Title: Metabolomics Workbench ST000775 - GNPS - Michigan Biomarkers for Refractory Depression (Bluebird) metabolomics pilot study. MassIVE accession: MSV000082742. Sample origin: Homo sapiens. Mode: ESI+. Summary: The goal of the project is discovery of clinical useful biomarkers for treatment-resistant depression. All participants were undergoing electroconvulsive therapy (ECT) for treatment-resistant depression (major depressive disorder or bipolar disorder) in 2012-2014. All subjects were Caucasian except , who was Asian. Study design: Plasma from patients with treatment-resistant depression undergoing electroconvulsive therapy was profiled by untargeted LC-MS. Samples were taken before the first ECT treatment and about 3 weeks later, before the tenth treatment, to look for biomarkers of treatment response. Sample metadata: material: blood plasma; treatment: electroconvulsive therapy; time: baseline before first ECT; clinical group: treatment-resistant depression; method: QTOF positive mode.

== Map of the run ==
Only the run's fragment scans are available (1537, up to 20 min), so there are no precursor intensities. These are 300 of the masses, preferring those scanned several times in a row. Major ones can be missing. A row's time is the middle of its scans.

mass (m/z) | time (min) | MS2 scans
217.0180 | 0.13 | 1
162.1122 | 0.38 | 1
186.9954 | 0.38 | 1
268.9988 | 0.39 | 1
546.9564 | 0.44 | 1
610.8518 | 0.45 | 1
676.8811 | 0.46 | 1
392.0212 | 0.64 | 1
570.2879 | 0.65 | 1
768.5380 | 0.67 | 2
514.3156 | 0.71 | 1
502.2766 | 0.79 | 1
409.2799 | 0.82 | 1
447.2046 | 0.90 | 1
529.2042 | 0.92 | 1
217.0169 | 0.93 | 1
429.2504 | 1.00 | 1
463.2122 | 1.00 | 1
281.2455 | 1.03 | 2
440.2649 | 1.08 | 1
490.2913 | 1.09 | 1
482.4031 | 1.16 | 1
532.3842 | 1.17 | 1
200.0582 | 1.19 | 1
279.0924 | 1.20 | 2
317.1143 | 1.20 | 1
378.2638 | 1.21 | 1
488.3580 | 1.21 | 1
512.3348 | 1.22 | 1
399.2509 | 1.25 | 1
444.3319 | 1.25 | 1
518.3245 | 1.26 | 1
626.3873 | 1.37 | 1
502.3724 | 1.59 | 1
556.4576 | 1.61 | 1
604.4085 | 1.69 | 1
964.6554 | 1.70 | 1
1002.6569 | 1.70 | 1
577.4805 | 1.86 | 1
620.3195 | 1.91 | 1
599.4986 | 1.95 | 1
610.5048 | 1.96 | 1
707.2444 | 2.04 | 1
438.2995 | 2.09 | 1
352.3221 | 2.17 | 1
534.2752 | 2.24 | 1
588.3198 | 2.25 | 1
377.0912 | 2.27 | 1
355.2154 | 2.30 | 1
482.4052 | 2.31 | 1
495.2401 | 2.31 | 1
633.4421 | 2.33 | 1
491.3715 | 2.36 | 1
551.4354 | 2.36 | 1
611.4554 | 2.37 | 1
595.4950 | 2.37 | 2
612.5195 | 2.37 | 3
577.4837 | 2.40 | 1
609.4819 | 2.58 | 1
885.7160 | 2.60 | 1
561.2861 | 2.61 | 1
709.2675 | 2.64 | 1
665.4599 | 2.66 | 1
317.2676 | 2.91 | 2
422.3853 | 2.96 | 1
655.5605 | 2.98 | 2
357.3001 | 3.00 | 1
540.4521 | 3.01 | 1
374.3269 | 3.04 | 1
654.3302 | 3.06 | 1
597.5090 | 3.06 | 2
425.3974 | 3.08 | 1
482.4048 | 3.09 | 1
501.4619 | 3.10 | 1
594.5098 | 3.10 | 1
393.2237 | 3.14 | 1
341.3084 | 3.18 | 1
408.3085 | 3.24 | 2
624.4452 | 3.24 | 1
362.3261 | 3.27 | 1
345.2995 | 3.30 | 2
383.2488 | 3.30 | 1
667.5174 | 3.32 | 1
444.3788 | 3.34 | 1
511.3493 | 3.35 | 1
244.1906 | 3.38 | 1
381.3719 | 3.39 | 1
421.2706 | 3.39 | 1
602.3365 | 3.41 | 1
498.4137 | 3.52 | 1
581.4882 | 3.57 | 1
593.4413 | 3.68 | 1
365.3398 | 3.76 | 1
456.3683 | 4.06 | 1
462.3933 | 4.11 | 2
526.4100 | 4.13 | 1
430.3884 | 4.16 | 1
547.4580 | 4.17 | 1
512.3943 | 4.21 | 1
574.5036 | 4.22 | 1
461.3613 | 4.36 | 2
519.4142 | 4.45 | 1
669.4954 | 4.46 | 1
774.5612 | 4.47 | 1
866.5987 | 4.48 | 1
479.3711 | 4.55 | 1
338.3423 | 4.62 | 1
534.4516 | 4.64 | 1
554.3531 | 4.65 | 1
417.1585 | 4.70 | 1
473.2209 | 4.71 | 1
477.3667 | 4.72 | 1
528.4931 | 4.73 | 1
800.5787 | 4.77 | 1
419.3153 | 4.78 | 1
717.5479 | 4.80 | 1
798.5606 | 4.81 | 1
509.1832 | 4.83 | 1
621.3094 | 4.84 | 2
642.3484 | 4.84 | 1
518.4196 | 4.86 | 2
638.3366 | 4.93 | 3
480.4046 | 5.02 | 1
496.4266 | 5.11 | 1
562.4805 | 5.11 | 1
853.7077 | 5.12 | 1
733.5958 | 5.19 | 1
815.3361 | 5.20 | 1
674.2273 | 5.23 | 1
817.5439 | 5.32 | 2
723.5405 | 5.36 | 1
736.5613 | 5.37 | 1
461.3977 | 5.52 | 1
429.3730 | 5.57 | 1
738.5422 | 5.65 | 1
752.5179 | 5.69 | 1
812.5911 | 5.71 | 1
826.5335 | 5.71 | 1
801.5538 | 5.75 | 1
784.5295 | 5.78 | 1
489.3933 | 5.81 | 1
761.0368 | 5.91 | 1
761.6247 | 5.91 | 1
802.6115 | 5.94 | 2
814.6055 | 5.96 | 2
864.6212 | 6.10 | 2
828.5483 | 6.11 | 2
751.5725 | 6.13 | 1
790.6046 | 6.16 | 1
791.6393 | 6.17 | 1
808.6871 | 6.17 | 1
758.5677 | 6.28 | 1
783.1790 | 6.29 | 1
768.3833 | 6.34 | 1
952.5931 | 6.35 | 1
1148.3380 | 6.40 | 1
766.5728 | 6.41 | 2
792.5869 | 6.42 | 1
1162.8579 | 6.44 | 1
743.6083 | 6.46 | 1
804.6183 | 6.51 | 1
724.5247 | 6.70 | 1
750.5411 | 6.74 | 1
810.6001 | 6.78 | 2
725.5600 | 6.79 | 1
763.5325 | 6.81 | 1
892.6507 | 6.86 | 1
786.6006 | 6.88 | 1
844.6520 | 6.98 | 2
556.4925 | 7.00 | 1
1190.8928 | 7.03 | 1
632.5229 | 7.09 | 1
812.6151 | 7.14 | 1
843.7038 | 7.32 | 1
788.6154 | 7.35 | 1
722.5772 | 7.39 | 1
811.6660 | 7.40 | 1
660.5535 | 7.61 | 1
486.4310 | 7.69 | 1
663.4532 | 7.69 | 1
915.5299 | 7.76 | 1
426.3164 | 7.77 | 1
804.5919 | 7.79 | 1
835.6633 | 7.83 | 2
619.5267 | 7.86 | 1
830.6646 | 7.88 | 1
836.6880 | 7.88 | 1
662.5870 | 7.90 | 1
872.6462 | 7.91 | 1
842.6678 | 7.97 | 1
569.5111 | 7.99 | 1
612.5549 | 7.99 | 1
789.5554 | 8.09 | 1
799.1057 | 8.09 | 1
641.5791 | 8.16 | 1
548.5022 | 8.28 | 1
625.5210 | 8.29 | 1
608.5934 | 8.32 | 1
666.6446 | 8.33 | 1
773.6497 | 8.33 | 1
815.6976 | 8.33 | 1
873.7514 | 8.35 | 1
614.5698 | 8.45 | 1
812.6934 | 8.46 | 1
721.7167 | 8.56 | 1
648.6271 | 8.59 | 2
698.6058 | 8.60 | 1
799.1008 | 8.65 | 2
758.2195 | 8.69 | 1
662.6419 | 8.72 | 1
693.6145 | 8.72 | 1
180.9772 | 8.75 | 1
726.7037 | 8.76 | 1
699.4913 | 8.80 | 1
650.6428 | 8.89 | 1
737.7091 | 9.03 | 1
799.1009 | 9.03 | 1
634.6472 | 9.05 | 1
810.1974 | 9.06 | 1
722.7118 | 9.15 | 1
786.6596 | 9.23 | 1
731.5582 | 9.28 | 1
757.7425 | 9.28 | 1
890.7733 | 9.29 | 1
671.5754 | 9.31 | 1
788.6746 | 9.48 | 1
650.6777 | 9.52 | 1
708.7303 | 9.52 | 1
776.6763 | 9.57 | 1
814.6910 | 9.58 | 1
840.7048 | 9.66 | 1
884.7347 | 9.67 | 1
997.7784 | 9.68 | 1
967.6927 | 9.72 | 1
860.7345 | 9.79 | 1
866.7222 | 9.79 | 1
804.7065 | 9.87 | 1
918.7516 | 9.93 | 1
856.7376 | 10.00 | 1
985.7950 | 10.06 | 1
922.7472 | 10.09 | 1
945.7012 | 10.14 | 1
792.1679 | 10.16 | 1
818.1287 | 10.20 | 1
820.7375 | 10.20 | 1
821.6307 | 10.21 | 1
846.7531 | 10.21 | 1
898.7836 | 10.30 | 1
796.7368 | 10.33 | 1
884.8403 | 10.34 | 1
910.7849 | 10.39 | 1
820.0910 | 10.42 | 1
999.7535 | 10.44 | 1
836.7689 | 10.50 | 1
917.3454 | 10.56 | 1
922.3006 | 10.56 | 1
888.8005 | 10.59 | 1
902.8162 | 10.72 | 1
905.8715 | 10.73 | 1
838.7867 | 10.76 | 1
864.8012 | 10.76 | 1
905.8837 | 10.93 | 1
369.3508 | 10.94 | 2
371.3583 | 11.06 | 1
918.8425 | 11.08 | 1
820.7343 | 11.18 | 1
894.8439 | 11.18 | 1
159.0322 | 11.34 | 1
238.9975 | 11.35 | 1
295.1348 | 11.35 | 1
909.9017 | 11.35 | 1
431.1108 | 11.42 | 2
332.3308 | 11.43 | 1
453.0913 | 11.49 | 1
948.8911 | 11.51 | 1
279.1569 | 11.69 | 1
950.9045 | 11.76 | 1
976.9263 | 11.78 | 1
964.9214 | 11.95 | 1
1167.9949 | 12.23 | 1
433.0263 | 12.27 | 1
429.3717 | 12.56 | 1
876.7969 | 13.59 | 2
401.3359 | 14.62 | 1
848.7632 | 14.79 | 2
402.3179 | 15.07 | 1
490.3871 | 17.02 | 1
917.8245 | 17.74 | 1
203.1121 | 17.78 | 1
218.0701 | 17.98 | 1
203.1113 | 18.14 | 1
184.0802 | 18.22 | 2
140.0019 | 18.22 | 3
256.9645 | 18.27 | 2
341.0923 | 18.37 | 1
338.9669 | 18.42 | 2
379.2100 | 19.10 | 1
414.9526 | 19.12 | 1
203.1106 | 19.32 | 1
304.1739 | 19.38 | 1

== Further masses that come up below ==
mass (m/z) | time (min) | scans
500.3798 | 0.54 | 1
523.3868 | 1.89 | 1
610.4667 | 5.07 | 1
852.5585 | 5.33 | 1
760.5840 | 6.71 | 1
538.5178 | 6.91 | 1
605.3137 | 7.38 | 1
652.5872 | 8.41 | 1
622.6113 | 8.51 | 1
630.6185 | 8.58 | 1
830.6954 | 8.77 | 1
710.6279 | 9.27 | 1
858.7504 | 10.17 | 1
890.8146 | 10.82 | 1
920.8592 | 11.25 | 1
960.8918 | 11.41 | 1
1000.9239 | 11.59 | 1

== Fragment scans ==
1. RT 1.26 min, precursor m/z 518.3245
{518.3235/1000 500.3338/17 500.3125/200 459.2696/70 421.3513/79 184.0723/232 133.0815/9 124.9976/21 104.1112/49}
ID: Likely the lipid LPC 18:3 (C26H48NO7P, [M+H]+).
Peak assignments:
500.3125 C26H47NO6P+ (loss of H2O)
518.3235 C26H49NO7P+ precursor

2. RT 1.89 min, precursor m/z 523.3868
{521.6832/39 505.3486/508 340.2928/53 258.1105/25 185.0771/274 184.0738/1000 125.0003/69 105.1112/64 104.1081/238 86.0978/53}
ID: A weak lead: LPC O-18:2, C26H52NO6P, [M+NH4]+.
Peak assignments:
86.0978 C5H12N+
104.1081 C5H14NO+
125.0003 C2H6O4P+
184.0738 C5H15NO4P+

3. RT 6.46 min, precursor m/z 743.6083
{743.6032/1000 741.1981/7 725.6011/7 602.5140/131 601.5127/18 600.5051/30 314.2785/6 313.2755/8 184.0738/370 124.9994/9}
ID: sphingomyelin; SM 37:2;O2; C42H83N2O6P; [M+H]+.
Peak assignments:
184.0738 C5H15NO4P+
743.6032 C42H84N2O6P+ precursor

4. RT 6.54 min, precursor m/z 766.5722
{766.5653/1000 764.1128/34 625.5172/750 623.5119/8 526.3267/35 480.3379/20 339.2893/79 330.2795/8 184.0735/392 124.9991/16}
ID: [M+H]+ of PC O-36:5, C44H80NO7P (rule-based lipid annotation). Sum composition; the individual chains are not resolved.
Peak assignments:
184.0735 C5H15NO4P+
339.2893 C21H39O3+

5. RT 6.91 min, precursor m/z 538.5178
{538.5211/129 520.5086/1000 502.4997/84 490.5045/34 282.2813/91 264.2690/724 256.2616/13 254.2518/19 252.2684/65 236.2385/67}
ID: Lipid: Cer 18:1;O2/16:0 (C34H67NO3, [M+H]+). Double-bond positions are not determined.
Peak assignments:
236.2385 C16H30N+
252.2684 C17H34N+
264.2690 C18H34N+
282.2813 C18H36NO+
502.4997 C34H64NO+ (loss of 2 H2O)
520.5086 C34H66NO2+ (loss of H2O)
538.5211 C34H68NO3+ precursor

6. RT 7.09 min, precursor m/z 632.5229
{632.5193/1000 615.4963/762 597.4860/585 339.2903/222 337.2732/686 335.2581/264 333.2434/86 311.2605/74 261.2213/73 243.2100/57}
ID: Lipid: DG 18:2_18:3 (C39H66O5, [M+NH4]+). Chain lengths come from the fragments; sn-positions and double-bond positions are open.
Peak assignments:
243.2100 C18H27+
261.2213 C18H29O+
311.2605 C19H35O3+
333.2434 C21H33O3+
335.2581 C21H35O3+
337.2732 C21H37O3+
339.2903 C21H39O3+
597.4860 C39H65O4+ (loss of H2O + NH3)
615.4963 C39H67O5+ (loss of NH3)

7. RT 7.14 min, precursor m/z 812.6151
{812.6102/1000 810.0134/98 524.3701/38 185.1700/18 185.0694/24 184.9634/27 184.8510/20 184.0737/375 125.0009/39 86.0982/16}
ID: [M+H]+ of PC 38:3, C46H86NO8P (rule-based lipid annotation). Sum composition; the individual chains are not resolved.
Peak assignments:
125.0009 C2H6O4P+
184.0737 C5H15NO4P+
524.3701 C26H55NO7P+
812.6102 C46H87NO8P+ precursor

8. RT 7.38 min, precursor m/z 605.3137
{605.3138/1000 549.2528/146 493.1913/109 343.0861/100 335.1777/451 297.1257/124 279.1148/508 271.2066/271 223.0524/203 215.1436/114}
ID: Level 3: C33H50O6P2 | [M+H]+ | Bis (2,4-di-tert-butylphenyl) pentaerythritol diphosphite or isomer | CC(C)(C)c1ccc(OP2OCC3(CO2)COP(Oc2ccc(C(C)(C)C)cc2C(C)(C)C)OC3)c(C(C)(C)C)c1.
Peak assignments:
215.1436 C15H19O+
223.0524 C11H12O3P+
271.2066 C19H27O+
605.3138 C33H51O6P2+ precursor

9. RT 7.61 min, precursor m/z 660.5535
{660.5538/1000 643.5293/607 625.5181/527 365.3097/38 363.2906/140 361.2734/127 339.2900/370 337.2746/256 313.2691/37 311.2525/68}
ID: [M+NH4]+ of DG 38:5, C41H70O5 (rule-based lipid annotation). Only the total of carbons and double bonds is known.
Peak assignments:
337.2746 C21H37O3+
339.2900 C21H39O3+
361.2734 C23H37O3+
363.2906 C23H39O3+
625.5181 C41H69O4+ (loss of H2O + NH3)
643.5293 C41H71O5+ (loss of NH3)
660.5538 C41H74NO5+ precursor

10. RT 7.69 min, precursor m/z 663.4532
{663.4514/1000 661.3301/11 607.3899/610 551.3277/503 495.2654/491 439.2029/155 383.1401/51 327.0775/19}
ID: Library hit: Tris(2,4-di-tert-butylphenyl)phosphate; C42H63O4P; [M+H]+; CC(C)(C)c1ccc(OP(=O)(Oc2ccc(C(C)(C)C)cc2C(C)(C)C)Oc2ccc(C(C)(C)C)cc2C(C)(C)C)c(C(C)(C)C)c1. A positional isomer or stereoisomer could give the same spectrum.
Peak assignments:
383.1401 C22H24O4P+
439.2029 C26H32O4P+
495.2654 C30H40O4P+
551.3277 C34H48O4P+
607.3899 C38H56O4P+ (loss of C4H8)
663.4514 C42H64O4P+ precursor

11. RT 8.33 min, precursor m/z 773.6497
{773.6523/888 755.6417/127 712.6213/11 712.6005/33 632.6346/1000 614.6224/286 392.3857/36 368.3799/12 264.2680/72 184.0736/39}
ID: A weak lead: PE-Cer 42:1;O2, C44H89N2O6P, [M+H]+.
Peak assignments:
264.2680 C18H34N+
614.6224 C42H80NO+
632.6346 C42H82NO2+
755.6417 C44H88N2O5P+ (loss of H2O)
773.6523 C44H90N2O6P+ precursor

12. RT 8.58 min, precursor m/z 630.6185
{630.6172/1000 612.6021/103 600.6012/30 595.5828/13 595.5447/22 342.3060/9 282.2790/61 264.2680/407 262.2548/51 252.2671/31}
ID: The fragments point to ceramide: Cer 18:1;O2/24:1, C42H81NO3, [M+H-H2O]+.
Peak assignments:
262.2548 C18H32N+
264.2680 C18H34N+
282.2790 C18H36NO+
630.6172 C42H80NO2+ precursor

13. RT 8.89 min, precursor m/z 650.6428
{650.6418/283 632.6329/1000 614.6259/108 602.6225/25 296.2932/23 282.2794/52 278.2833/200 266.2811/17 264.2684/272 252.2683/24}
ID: A weak lead: Cer 42:1;O2, C42H83NO3, [M+H]+.
Peak assignments:
264.2684 C18H34N+
278.2833 C19H36N+
282.2794 C18H36NO+
614.6259 C42H80NO+ (loss of 2 H2O)
632.6329 C42H82NO2+ (loss of H2O)
650.6418 C42H84NO3+ precursor

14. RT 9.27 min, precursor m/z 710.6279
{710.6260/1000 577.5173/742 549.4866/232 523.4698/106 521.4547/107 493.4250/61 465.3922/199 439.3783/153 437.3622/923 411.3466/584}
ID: Lipid: TG 40:1 (C43H80O6, [M+NH4]+). Only the total of carbons and double bonds is known.
Peak assignments:
411.3466 C25H47O4+
437.3622 C27H49O4+
439.3783 C27H51O4+
465.3922 C29H53O4+
493.4250 C31H57O4+
521.4547 C33H61O4+
549.4866 C35H65O4+
577.5173 C37H69O4+
710.6260 C43H84NO6+ precursor

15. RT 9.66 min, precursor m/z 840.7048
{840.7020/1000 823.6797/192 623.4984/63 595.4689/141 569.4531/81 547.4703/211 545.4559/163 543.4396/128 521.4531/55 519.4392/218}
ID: Lipid: TG 50:6 (C53H90O6, [M+NH4]+). Only the total of carbons and double bonds is known.
Peak assignments:
519.4392 C33H59O4+
543.4396 C35H59O4+
545.4559 C35H61O4+
547.4703 C35H63O4+
823.6797 C53H91O6+ (loss of NH3)
840.7020 C53H94NO6+ precursor

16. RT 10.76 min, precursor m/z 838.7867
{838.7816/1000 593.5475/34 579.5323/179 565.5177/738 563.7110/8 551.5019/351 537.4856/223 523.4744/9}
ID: [M+NH4]+ of TG 49:0, C52H100O6 (rule-based lipid annotation). Sum composition; the individual chains are not resolved.
Peak assignments:
551.5019 C35H67O4+
565.5177 C36H69O4+
838.7816 C52H104NO6+ precursor

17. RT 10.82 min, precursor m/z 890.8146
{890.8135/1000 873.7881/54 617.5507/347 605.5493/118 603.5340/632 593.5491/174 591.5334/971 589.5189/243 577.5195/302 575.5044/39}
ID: Level 3: TG 53:2 | C56H104O6 | [M+NH4]+. Sum composition; the individual chains are not resolved.
Peak assignments:
575.5044 C37H67O4+
577.5195 C37H69O4+
589.5189 C38H69O4+
591.5334 C38H71O4+
593.5491 C38H73O4+
603.5340 C39H71O4+
605.5493 C39H73O4+
617.5507 C40H73O4+
873.7881 C56H105O6+ (loss of NH3)
890.8135 C56H108NO6+ precursor

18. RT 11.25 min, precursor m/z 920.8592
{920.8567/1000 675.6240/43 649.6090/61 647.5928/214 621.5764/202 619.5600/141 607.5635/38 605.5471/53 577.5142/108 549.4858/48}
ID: triacylglycerol; TG 55:1; C58H110O6; [M+NH4]+.
Peak assignments:
549.4858 C35H65O4+
920.8567 C58H114NO6+ precursor

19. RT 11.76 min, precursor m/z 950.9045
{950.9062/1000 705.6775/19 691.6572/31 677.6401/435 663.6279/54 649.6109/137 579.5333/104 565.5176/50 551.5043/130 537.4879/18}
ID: triacylglycerol; TG 57:0; C60H116O6; [M+NH4]+. Only the total of carbons and double bonds is known.
Peak assignments:
537.4879 C34H65O4+
551.5043 C35H67O4+
565.5176 C36H69O4+
579.5333 C37H71O4+
649.6109 C42H81O4+
663.6279 C43H83O4+
691.6572 C45H87O4+
705.6775 C46H89O4+
950.9062 C60H120NO6+ precursor

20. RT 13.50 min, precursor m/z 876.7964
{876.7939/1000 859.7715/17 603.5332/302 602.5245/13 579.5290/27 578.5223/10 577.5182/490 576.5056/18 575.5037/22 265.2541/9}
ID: Level 3: TG 52:2 | C55H102O6 | [M+NH4]+.
Peak assignments:
575.5037 C37H67O4+
577.5182 C37H69O4+
603.5332 C39H71O4+
876.7939 C55H106NO6+ precursor

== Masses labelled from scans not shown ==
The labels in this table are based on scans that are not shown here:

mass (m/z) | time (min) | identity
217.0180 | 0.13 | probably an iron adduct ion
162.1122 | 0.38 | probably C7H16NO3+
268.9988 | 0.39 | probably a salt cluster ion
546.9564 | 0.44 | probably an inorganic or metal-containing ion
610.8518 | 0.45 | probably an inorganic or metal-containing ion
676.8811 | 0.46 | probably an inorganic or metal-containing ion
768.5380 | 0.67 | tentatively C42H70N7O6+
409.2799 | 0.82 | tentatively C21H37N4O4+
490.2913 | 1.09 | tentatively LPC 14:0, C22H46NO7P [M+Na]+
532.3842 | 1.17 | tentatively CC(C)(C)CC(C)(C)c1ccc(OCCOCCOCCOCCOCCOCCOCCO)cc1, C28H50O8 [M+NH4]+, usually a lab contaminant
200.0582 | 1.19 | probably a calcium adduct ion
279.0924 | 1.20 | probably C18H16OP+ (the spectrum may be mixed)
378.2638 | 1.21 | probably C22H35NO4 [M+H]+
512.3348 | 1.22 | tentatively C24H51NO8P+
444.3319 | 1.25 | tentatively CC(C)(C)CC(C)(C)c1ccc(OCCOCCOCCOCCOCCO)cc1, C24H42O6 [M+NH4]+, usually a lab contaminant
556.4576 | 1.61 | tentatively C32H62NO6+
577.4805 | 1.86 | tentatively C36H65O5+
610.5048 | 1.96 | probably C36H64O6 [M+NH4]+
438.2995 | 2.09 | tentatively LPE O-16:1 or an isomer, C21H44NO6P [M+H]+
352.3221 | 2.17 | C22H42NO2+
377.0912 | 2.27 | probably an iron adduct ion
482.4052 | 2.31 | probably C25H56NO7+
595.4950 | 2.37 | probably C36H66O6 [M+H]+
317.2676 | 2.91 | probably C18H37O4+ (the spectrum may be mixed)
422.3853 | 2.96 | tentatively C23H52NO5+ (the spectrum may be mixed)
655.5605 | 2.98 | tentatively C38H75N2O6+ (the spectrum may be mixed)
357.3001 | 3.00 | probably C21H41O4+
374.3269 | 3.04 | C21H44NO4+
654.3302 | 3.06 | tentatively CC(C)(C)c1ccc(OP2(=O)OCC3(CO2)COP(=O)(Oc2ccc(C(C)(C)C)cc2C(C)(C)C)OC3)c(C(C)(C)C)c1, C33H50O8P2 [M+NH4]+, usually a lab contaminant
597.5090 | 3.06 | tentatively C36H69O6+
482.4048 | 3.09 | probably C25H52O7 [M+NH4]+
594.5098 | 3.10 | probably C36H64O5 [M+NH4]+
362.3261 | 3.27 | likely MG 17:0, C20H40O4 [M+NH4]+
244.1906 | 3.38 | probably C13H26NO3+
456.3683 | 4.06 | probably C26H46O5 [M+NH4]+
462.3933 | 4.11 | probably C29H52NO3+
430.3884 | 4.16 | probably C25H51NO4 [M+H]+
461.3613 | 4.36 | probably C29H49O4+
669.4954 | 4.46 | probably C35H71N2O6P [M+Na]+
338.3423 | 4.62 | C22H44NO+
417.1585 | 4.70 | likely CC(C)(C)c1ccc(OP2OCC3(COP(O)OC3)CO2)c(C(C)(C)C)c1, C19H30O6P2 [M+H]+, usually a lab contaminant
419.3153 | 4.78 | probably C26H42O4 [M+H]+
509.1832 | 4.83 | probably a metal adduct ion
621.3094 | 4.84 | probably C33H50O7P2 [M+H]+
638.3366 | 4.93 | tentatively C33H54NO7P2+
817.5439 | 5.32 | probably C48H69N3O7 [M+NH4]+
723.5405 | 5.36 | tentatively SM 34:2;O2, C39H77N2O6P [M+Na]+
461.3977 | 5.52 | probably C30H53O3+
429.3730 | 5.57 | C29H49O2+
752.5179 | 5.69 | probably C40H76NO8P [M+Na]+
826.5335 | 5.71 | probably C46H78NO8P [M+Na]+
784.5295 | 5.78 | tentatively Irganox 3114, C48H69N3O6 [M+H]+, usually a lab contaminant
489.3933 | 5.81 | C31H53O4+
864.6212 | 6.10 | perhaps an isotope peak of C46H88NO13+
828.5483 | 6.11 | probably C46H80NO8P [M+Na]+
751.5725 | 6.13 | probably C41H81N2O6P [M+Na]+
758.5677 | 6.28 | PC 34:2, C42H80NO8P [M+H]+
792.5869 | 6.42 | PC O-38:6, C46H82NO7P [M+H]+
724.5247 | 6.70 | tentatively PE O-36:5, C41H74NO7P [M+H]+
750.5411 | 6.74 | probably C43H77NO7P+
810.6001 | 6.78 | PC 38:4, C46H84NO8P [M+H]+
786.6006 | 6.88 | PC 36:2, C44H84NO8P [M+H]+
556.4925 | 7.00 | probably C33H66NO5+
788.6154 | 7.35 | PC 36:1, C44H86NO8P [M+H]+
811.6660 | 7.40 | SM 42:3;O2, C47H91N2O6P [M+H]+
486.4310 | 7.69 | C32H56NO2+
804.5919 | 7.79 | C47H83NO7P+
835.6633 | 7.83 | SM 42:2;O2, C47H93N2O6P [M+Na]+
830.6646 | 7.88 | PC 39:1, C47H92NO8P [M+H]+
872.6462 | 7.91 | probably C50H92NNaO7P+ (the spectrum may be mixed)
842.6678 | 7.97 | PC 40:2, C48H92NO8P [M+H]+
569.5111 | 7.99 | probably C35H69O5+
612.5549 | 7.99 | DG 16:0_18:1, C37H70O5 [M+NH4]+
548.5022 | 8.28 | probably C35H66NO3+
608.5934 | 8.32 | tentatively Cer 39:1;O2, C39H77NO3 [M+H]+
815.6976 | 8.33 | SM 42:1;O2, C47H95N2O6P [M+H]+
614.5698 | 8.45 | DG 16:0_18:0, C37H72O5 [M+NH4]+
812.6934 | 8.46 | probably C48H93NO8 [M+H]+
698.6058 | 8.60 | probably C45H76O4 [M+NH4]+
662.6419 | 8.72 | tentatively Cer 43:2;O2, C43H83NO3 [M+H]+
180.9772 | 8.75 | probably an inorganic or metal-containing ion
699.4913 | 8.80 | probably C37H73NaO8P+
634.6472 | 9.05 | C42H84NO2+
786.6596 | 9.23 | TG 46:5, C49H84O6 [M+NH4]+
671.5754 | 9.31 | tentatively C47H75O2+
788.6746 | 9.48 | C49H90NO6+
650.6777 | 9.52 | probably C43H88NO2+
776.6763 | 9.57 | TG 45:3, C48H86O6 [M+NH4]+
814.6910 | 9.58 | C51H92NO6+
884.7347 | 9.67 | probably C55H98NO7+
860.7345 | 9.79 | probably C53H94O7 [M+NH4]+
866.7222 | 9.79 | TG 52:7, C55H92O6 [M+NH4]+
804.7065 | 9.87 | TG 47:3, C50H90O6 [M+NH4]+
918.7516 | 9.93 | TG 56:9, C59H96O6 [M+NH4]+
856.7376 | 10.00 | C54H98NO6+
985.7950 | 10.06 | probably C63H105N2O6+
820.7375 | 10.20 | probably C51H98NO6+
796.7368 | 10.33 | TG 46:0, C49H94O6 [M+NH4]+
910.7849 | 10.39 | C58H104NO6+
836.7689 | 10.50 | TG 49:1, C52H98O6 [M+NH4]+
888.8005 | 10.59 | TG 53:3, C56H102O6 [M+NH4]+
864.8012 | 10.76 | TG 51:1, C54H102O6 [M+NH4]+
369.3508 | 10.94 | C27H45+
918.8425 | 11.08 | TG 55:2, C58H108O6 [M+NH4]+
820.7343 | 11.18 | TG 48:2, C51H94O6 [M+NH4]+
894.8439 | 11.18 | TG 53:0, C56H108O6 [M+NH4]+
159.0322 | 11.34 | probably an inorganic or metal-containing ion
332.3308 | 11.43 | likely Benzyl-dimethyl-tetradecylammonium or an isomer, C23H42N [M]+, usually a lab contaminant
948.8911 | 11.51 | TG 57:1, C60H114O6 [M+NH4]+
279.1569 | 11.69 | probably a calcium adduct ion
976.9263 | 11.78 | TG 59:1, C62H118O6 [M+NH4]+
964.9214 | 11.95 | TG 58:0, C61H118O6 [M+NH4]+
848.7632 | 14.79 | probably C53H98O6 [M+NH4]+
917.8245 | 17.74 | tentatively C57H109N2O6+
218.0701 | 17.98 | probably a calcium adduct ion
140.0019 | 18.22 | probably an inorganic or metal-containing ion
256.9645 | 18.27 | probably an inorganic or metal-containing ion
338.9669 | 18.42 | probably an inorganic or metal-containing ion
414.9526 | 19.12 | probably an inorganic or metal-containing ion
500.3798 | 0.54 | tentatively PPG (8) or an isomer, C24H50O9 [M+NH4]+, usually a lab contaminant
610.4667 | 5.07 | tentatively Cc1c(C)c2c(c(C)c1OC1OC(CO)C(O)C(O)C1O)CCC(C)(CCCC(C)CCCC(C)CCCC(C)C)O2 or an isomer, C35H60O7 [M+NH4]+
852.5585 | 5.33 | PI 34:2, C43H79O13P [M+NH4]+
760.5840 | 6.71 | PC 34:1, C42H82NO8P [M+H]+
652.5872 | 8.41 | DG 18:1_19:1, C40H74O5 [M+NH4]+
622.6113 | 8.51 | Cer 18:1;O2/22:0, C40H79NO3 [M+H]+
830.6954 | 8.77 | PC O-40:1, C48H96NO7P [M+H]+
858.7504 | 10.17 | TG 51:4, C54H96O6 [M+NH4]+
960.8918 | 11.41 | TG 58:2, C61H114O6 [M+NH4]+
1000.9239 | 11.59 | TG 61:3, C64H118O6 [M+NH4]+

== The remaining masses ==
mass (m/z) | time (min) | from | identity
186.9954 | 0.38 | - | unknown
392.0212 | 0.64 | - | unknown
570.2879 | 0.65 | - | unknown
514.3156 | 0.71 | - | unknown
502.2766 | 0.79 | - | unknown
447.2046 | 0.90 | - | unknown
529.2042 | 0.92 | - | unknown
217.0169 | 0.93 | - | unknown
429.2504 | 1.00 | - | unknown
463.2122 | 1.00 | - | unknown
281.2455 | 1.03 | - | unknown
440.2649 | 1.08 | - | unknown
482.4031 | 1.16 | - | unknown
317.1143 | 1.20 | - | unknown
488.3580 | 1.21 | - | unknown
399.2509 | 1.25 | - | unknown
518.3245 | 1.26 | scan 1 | likely LPC 18:3, C26H48NO7P [M+H]+
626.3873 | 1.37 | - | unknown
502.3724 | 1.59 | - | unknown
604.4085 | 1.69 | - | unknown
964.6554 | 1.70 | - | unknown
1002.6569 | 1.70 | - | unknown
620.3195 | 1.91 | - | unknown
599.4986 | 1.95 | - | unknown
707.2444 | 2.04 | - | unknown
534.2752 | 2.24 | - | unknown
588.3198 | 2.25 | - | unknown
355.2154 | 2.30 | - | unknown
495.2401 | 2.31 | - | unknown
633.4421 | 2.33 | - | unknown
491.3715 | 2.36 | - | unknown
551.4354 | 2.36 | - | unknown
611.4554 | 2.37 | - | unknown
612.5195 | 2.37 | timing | probably [M+NH4]+ of the molecule that gives 595.4950 (C36H66O6)
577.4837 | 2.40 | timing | probably [M+H-H2O]+ of the molecule that gives 595.4950 (C36H66O6)
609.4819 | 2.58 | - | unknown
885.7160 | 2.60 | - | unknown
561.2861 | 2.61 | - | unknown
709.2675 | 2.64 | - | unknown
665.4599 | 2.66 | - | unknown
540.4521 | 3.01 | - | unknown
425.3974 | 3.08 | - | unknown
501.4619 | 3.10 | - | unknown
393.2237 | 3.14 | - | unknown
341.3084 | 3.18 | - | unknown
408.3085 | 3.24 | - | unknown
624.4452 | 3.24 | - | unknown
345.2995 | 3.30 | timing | probably [M+H]+ of the molecule that gives 362.3261 (likely MG 17:0)
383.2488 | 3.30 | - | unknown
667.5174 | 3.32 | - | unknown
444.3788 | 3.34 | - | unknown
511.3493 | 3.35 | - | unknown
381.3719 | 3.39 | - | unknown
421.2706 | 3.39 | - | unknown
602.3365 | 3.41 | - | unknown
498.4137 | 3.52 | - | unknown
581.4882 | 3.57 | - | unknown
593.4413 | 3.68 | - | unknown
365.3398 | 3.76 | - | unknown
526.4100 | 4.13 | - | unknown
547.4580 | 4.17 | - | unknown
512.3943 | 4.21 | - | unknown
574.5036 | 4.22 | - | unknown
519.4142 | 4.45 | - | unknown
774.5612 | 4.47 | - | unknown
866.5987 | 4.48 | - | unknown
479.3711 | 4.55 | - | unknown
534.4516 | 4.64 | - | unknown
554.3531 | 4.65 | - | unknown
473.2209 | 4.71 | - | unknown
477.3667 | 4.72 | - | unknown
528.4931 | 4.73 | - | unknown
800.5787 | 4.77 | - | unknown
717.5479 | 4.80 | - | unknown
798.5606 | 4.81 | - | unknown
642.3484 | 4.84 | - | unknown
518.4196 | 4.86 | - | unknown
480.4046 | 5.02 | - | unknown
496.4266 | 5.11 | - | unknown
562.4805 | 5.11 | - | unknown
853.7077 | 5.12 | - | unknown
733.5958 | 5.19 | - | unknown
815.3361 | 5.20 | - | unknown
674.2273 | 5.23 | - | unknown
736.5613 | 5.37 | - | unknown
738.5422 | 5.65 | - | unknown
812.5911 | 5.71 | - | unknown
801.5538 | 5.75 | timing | probably [M+NH4]+ of the molecule that gives 784.5295 (tentatively Irganox 3114), usually a lab contaminant
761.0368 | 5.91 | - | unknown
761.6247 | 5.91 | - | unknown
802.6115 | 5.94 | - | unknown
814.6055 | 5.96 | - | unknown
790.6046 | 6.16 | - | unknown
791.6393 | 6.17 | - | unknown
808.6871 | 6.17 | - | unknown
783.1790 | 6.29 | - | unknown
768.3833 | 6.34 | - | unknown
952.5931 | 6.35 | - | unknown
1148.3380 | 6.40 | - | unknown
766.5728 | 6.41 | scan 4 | PC O-36:5, C44H80NO7P [M+H]+
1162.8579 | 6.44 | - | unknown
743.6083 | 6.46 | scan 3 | SM 37:2;O2, C42H83N2O6P [M+H]+
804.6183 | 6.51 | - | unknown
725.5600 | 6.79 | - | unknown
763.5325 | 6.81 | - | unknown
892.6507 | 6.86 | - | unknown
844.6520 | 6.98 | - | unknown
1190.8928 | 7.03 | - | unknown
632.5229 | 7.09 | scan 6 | DG 18:2_18:3, C39H66O5 [M+NH4]+
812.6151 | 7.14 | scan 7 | PC 38:3, C46H86NO8P [M+H]+
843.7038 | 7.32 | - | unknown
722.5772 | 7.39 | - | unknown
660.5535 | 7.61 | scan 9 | DG 38:5, C41H70O5 [M+NH4]+
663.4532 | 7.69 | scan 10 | putatively Tris(2,4-di-tert-butylphenyl)phosphate, C42H63O4P [M+H]+, usually a lab contaminant
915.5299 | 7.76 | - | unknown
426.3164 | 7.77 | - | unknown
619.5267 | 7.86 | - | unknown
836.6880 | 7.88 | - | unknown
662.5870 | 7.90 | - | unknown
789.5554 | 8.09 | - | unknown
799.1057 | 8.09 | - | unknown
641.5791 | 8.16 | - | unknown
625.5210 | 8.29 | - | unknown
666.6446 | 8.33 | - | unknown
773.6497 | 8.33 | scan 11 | tentatively PE-Cer 42:1;O2, C44H89N2O6P [M+H]+
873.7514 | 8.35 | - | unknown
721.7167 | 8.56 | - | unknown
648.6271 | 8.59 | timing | probably [M+H]+ of the molecule that gives 630.6185 (Cer 18:1;O2/24:1)
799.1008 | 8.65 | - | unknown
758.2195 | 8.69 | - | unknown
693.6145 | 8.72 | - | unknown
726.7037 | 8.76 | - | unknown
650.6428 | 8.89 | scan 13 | tentatively Cer 42:1;O2, C42H83NO3 [M+H]+
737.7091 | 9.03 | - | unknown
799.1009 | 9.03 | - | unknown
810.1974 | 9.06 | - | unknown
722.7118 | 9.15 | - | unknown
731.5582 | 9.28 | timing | probably [M+K]+ of the molecule that gives 710.6279 (TG 40:1)
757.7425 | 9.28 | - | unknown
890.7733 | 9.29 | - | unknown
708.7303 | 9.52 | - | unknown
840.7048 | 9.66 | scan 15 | TG 50:6, C53H90O6 [M+NH4]+
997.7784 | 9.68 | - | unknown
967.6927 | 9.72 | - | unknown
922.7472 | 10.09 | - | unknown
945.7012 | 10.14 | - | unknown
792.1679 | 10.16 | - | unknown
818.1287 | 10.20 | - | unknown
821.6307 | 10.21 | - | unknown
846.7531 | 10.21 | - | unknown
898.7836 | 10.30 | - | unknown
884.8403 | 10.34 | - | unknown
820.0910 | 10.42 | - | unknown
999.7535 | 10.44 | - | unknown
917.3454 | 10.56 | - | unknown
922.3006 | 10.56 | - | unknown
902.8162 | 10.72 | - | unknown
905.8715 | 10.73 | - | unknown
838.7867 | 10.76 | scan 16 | TG 49:0, C52H100O6 [M+NH4]+
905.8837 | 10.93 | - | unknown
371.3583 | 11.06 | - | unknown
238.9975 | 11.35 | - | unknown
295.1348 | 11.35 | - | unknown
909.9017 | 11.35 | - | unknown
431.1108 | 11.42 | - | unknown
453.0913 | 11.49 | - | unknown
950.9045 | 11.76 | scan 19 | TG 57:0, C60H116O6 [M+NH4]+
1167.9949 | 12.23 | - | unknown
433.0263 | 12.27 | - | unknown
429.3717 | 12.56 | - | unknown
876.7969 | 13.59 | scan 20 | TG 52:2, C55H102O6 [M+NH4]+
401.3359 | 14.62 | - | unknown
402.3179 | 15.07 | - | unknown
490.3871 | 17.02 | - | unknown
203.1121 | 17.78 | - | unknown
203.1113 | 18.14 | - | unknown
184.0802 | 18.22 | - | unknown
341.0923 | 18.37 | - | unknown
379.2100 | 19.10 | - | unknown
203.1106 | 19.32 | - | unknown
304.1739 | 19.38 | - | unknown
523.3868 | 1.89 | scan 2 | tentatively LPC O-18:2, C26H52NO6P [M+NH4]+
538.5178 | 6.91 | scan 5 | Cer 18:1;O2/16:0, C34H67NO3 [M+H]+
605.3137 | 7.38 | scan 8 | tentatively Bis (2,4-di-tert-butylphenyl) pentaerythritol diphosphite or an isomer, C33H50O6P2 [M+H]+, usually a lab contaminant
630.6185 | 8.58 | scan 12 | Cer 18:1;O2/24:1, C42H81NO3 [M+H-H2O]+
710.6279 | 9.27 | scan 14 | TG 40:1, C43H80O6 [M+NH4]+
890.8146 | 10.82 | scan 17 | TG 53:2, C56H104O6 [M+NH4]+
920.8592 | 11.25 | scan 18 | TG 55:1, C58H110O6 [M+NH4]+

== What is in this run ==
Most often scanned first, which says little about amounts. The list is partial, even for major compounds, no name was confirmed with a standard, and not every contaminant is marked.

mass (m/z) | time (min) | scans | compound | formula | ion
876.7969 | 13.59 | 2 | TG 52:2 | C55H102O6 | [M+NH4]+
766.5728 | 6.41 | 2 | PC O-36:5 | C44H80NO7P | [M+H]+
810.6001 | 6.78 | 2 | PC 38:4 | C46H84NO8P | [M+H]+
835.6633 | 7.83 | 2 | SM 42:2;O2 | C47H93N2O6P | [M+Na]+
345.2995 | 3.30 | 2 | likely MG 17:0 | C20H40O4 | probably [M+H]+
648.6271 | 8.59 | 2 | Cer 18:1;O2/24:1 | C42H81NO3 | probably [M+H]+
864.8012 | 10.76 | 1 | TG 51:1 | C54H102O6 | [M+NH4]+
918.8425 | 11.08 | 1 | TG 55:2 | C58H108O6 | [M+NH4]+
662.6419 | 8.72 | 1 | tentatively Cer 43:2;O2 | C43H83NO3 | [M+H]+
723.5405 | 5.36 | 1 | tentatively SM 34:2;O2 | C39H77N2O6P | [M+Na]+
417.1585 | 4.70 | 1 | likely CC(C)(C)c1ccc(OP2OCC3(COP(O)OC3)CO2)c(C(C)(C)C)c1, usually a lab contaminant | C19H30O6P2 | [M+H]+
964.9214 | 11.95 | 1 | TG 58:0 | C61H118O6 | [M+NH4]+
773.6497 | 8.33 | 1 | tentatively PE-Cer 42:1;O2 | C44H89N2O6P | [M+H]+
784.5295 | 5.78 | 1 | tentatively Irganox 3114, usually a lab contaminant | C48H69N3O6 | [M+H]+
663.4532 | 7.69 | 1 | putatively Tris(2,4-di-tert-butylphenyl)phosphate, usually a lab contaminant | C42H63O4P | [M+H]+
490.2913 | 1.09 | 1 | tentatively LPC 14:0 | C22H46NO7P | [M+Na]+
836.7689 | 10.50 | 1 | TG 49:1 | C52H98O6 | [M+NH4]+
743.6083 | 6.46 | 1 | SM 37:2;O2 | C42H83N2O6P | [M+H]+
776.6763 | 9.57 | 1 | TG 45:3 | C48H86O6 | [M+NH4]+
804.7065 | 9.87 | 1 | TG 47:3 | C50H90O6 | [M+NH4]+
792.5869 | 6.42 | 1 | PC O-38:6 | C46H82NO7P | [M+H]+
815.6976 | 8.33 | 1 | SM 42:1;O2 | C47H95N2O6P | [M+H]+
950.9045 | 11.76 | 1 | TG 57:0 | C60H116O6 | [M+NH4]+
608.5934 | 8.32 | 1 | tentatively Cer 39:1;O2 | C39H77NO3 | [M+H]+
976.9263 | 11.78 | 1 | TG 59:1 | C62H118O6 | [M+NH4]+
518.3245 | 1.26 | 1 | likely LPC 18:3 | C26H48NO7P | [M+H]+
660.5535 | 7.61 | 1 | DG 38:5 | C41H70O5 | [M+NH4]+
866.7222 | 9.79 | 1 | TG 52:7 | C55H92O6 | [M+NH4]+
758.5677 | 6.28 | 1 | PC 34:2 | C42H80NO8P | [M+H]+
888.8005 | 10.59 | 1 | TG 53:3 | C56H102O6 | [M+NH4]+
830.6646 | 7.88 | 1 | PC 39:1 | C47H92NO8P | [M+H]+
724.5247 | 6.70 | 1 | tentatively PE O-36:5 | C41H74NO7P | [M+H]+
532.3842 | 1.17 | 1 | tentatively CC(C)(C)CC(C)(C)c1ccc(OCCOCCOCCOCCOCCOCCOCCO)cc1, usually a lab contaminant | C28H50O8 | [M+NH4]+
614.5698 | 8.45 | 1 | DG 16:0_18:0 | C37H72O5 | [M+NH4]+
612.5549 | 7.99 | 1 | DG 16:0_18:1 | C37H70O5 | [M+NH4]+
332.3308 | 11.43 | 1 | likely Benzyl-dimethyl-tetradecylammonium or an isomer, usually a lab contaminant | C23H42N | [M]+
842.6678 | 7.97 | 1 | PC 40:2 | C48H92NO8P | [M+H]+
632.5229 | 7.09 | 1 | DG 18:2_18:3 | C39H66O5 | [M+NH4]+
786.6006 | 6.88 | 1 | PC 36:2 | C44H84NO8P | [M+H]+
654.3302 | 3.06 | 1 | tentatively CC(C)(C)c1ccc(OP2(=O)OCC3(CO2)COP(=O)(Oc2ccc(C(C)(C)C)cc2C(C)(C)C)OC3)c(C(C)(C)C)c1, usually a lab contaminant | C33H50O8P2 | [M+NH4]+
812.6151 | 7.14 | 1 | PC 38:3 | C46H86NO8P | [M+H]+
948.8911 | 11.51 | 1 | TG 57:1 | C60H114O6 | [M+NH4]+
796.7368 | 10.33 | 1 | TG 46:0 | C49H94O6 | [M+NH4]+
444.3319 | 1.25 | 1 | tentatively CC(C)(C)CC(C)(C)c1ccc(OCCOCCOCCOCCOCCO)cc1, usually a lab contaminant | C24H42O6 | [M+NH4]+
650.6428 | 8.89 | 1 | tentatively Cer 42:1;O2 | C42H83NO3 | [M+H]+
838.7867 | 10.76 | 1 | TG 49:0 | C52H100O6 | [M+NH4]+
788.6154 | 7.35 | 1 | PC 36:1 | C44H86NO8P | [M+H]+
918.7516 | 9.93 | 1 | TG 56:9 | C59H96O6 | [M+NH4]+
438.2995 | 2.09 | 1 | tentatively LPE O-16:1 or an isomer | C21H44NO6P | [M+H]+
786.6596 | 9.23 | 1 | TG 46:5 | C49H84O6 | [M+NH4]+
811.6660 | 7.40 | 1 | SM 42:3;O2 | C47H91N2O6P | [M+H]+
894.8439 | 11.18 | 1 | TG 53:0 | C56H108O6 | [M+NH4]+
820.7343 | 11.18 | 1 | TG 48:2 | C51H94O6 | [M+NH4]+
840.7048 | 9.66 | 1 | TG 50:6 | C53H90O6 | [M+NH4]+
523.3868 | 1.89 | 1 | tentatively LPC O-18:2 | C26H52NO6P | [M+NH4]+
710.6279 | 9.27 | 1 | TG 40:1 | C43H80O6 | [M+NH4]+
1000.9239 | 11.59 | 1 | TG 61:3 | C64H118O6 | [M+NH4]+
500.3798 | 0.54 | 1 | tentatively PPG (8) or an isomer, usually a lab contaminant | C24H50O9 | [M+NH4]+
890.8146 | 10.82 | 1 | TG 53:2 | C56H104O6 | [M+NH4]+
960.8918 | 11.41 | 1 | TG 58:2 | C61H114O6 | [M+NH4]+
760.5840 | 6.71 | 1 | PC 34:1 | C42H82NO8P | [M+H]+
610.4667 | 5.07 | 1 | tentatively Cc1c(C)c2c(c(C)c1OC1OC(CO)C(O)C(O)C1O)CCC(C)(CCCC(C)CCCC(C)CCCC(C)C)O2 or an isomer | C35H60O7 | [M+NH4]+
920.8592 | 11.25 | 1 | TG 55:1 | C58H110O6 | [M+NH4]+
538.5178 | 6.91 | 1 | Cer 18:1;O2/16:0 | C34H67NO3 | [M+H]+
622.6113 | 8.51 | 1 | Cer 18:1;O2/22:0 | C40H79NO3 | [M+H]+
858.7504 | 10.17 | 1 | TG 51:4 | C54H96O6 | [M+NH4]+
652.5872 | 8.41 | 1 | DG 18:1_19:1 | C40H74O5 | [M+NH4]+
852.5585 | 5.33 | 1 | PI 34:2 | C43H79O13P | [M+NH4]+
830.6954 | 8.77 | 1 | PC O-40:1 | C48H96NO7P | [M+H]+
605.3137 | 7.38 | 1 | tentatively Bis (2,4-di-tert-butylphenyl) pentaerythritol diphosphite or an isomer, usually a lab contaminant | C33H50O6P2 | [M+H]+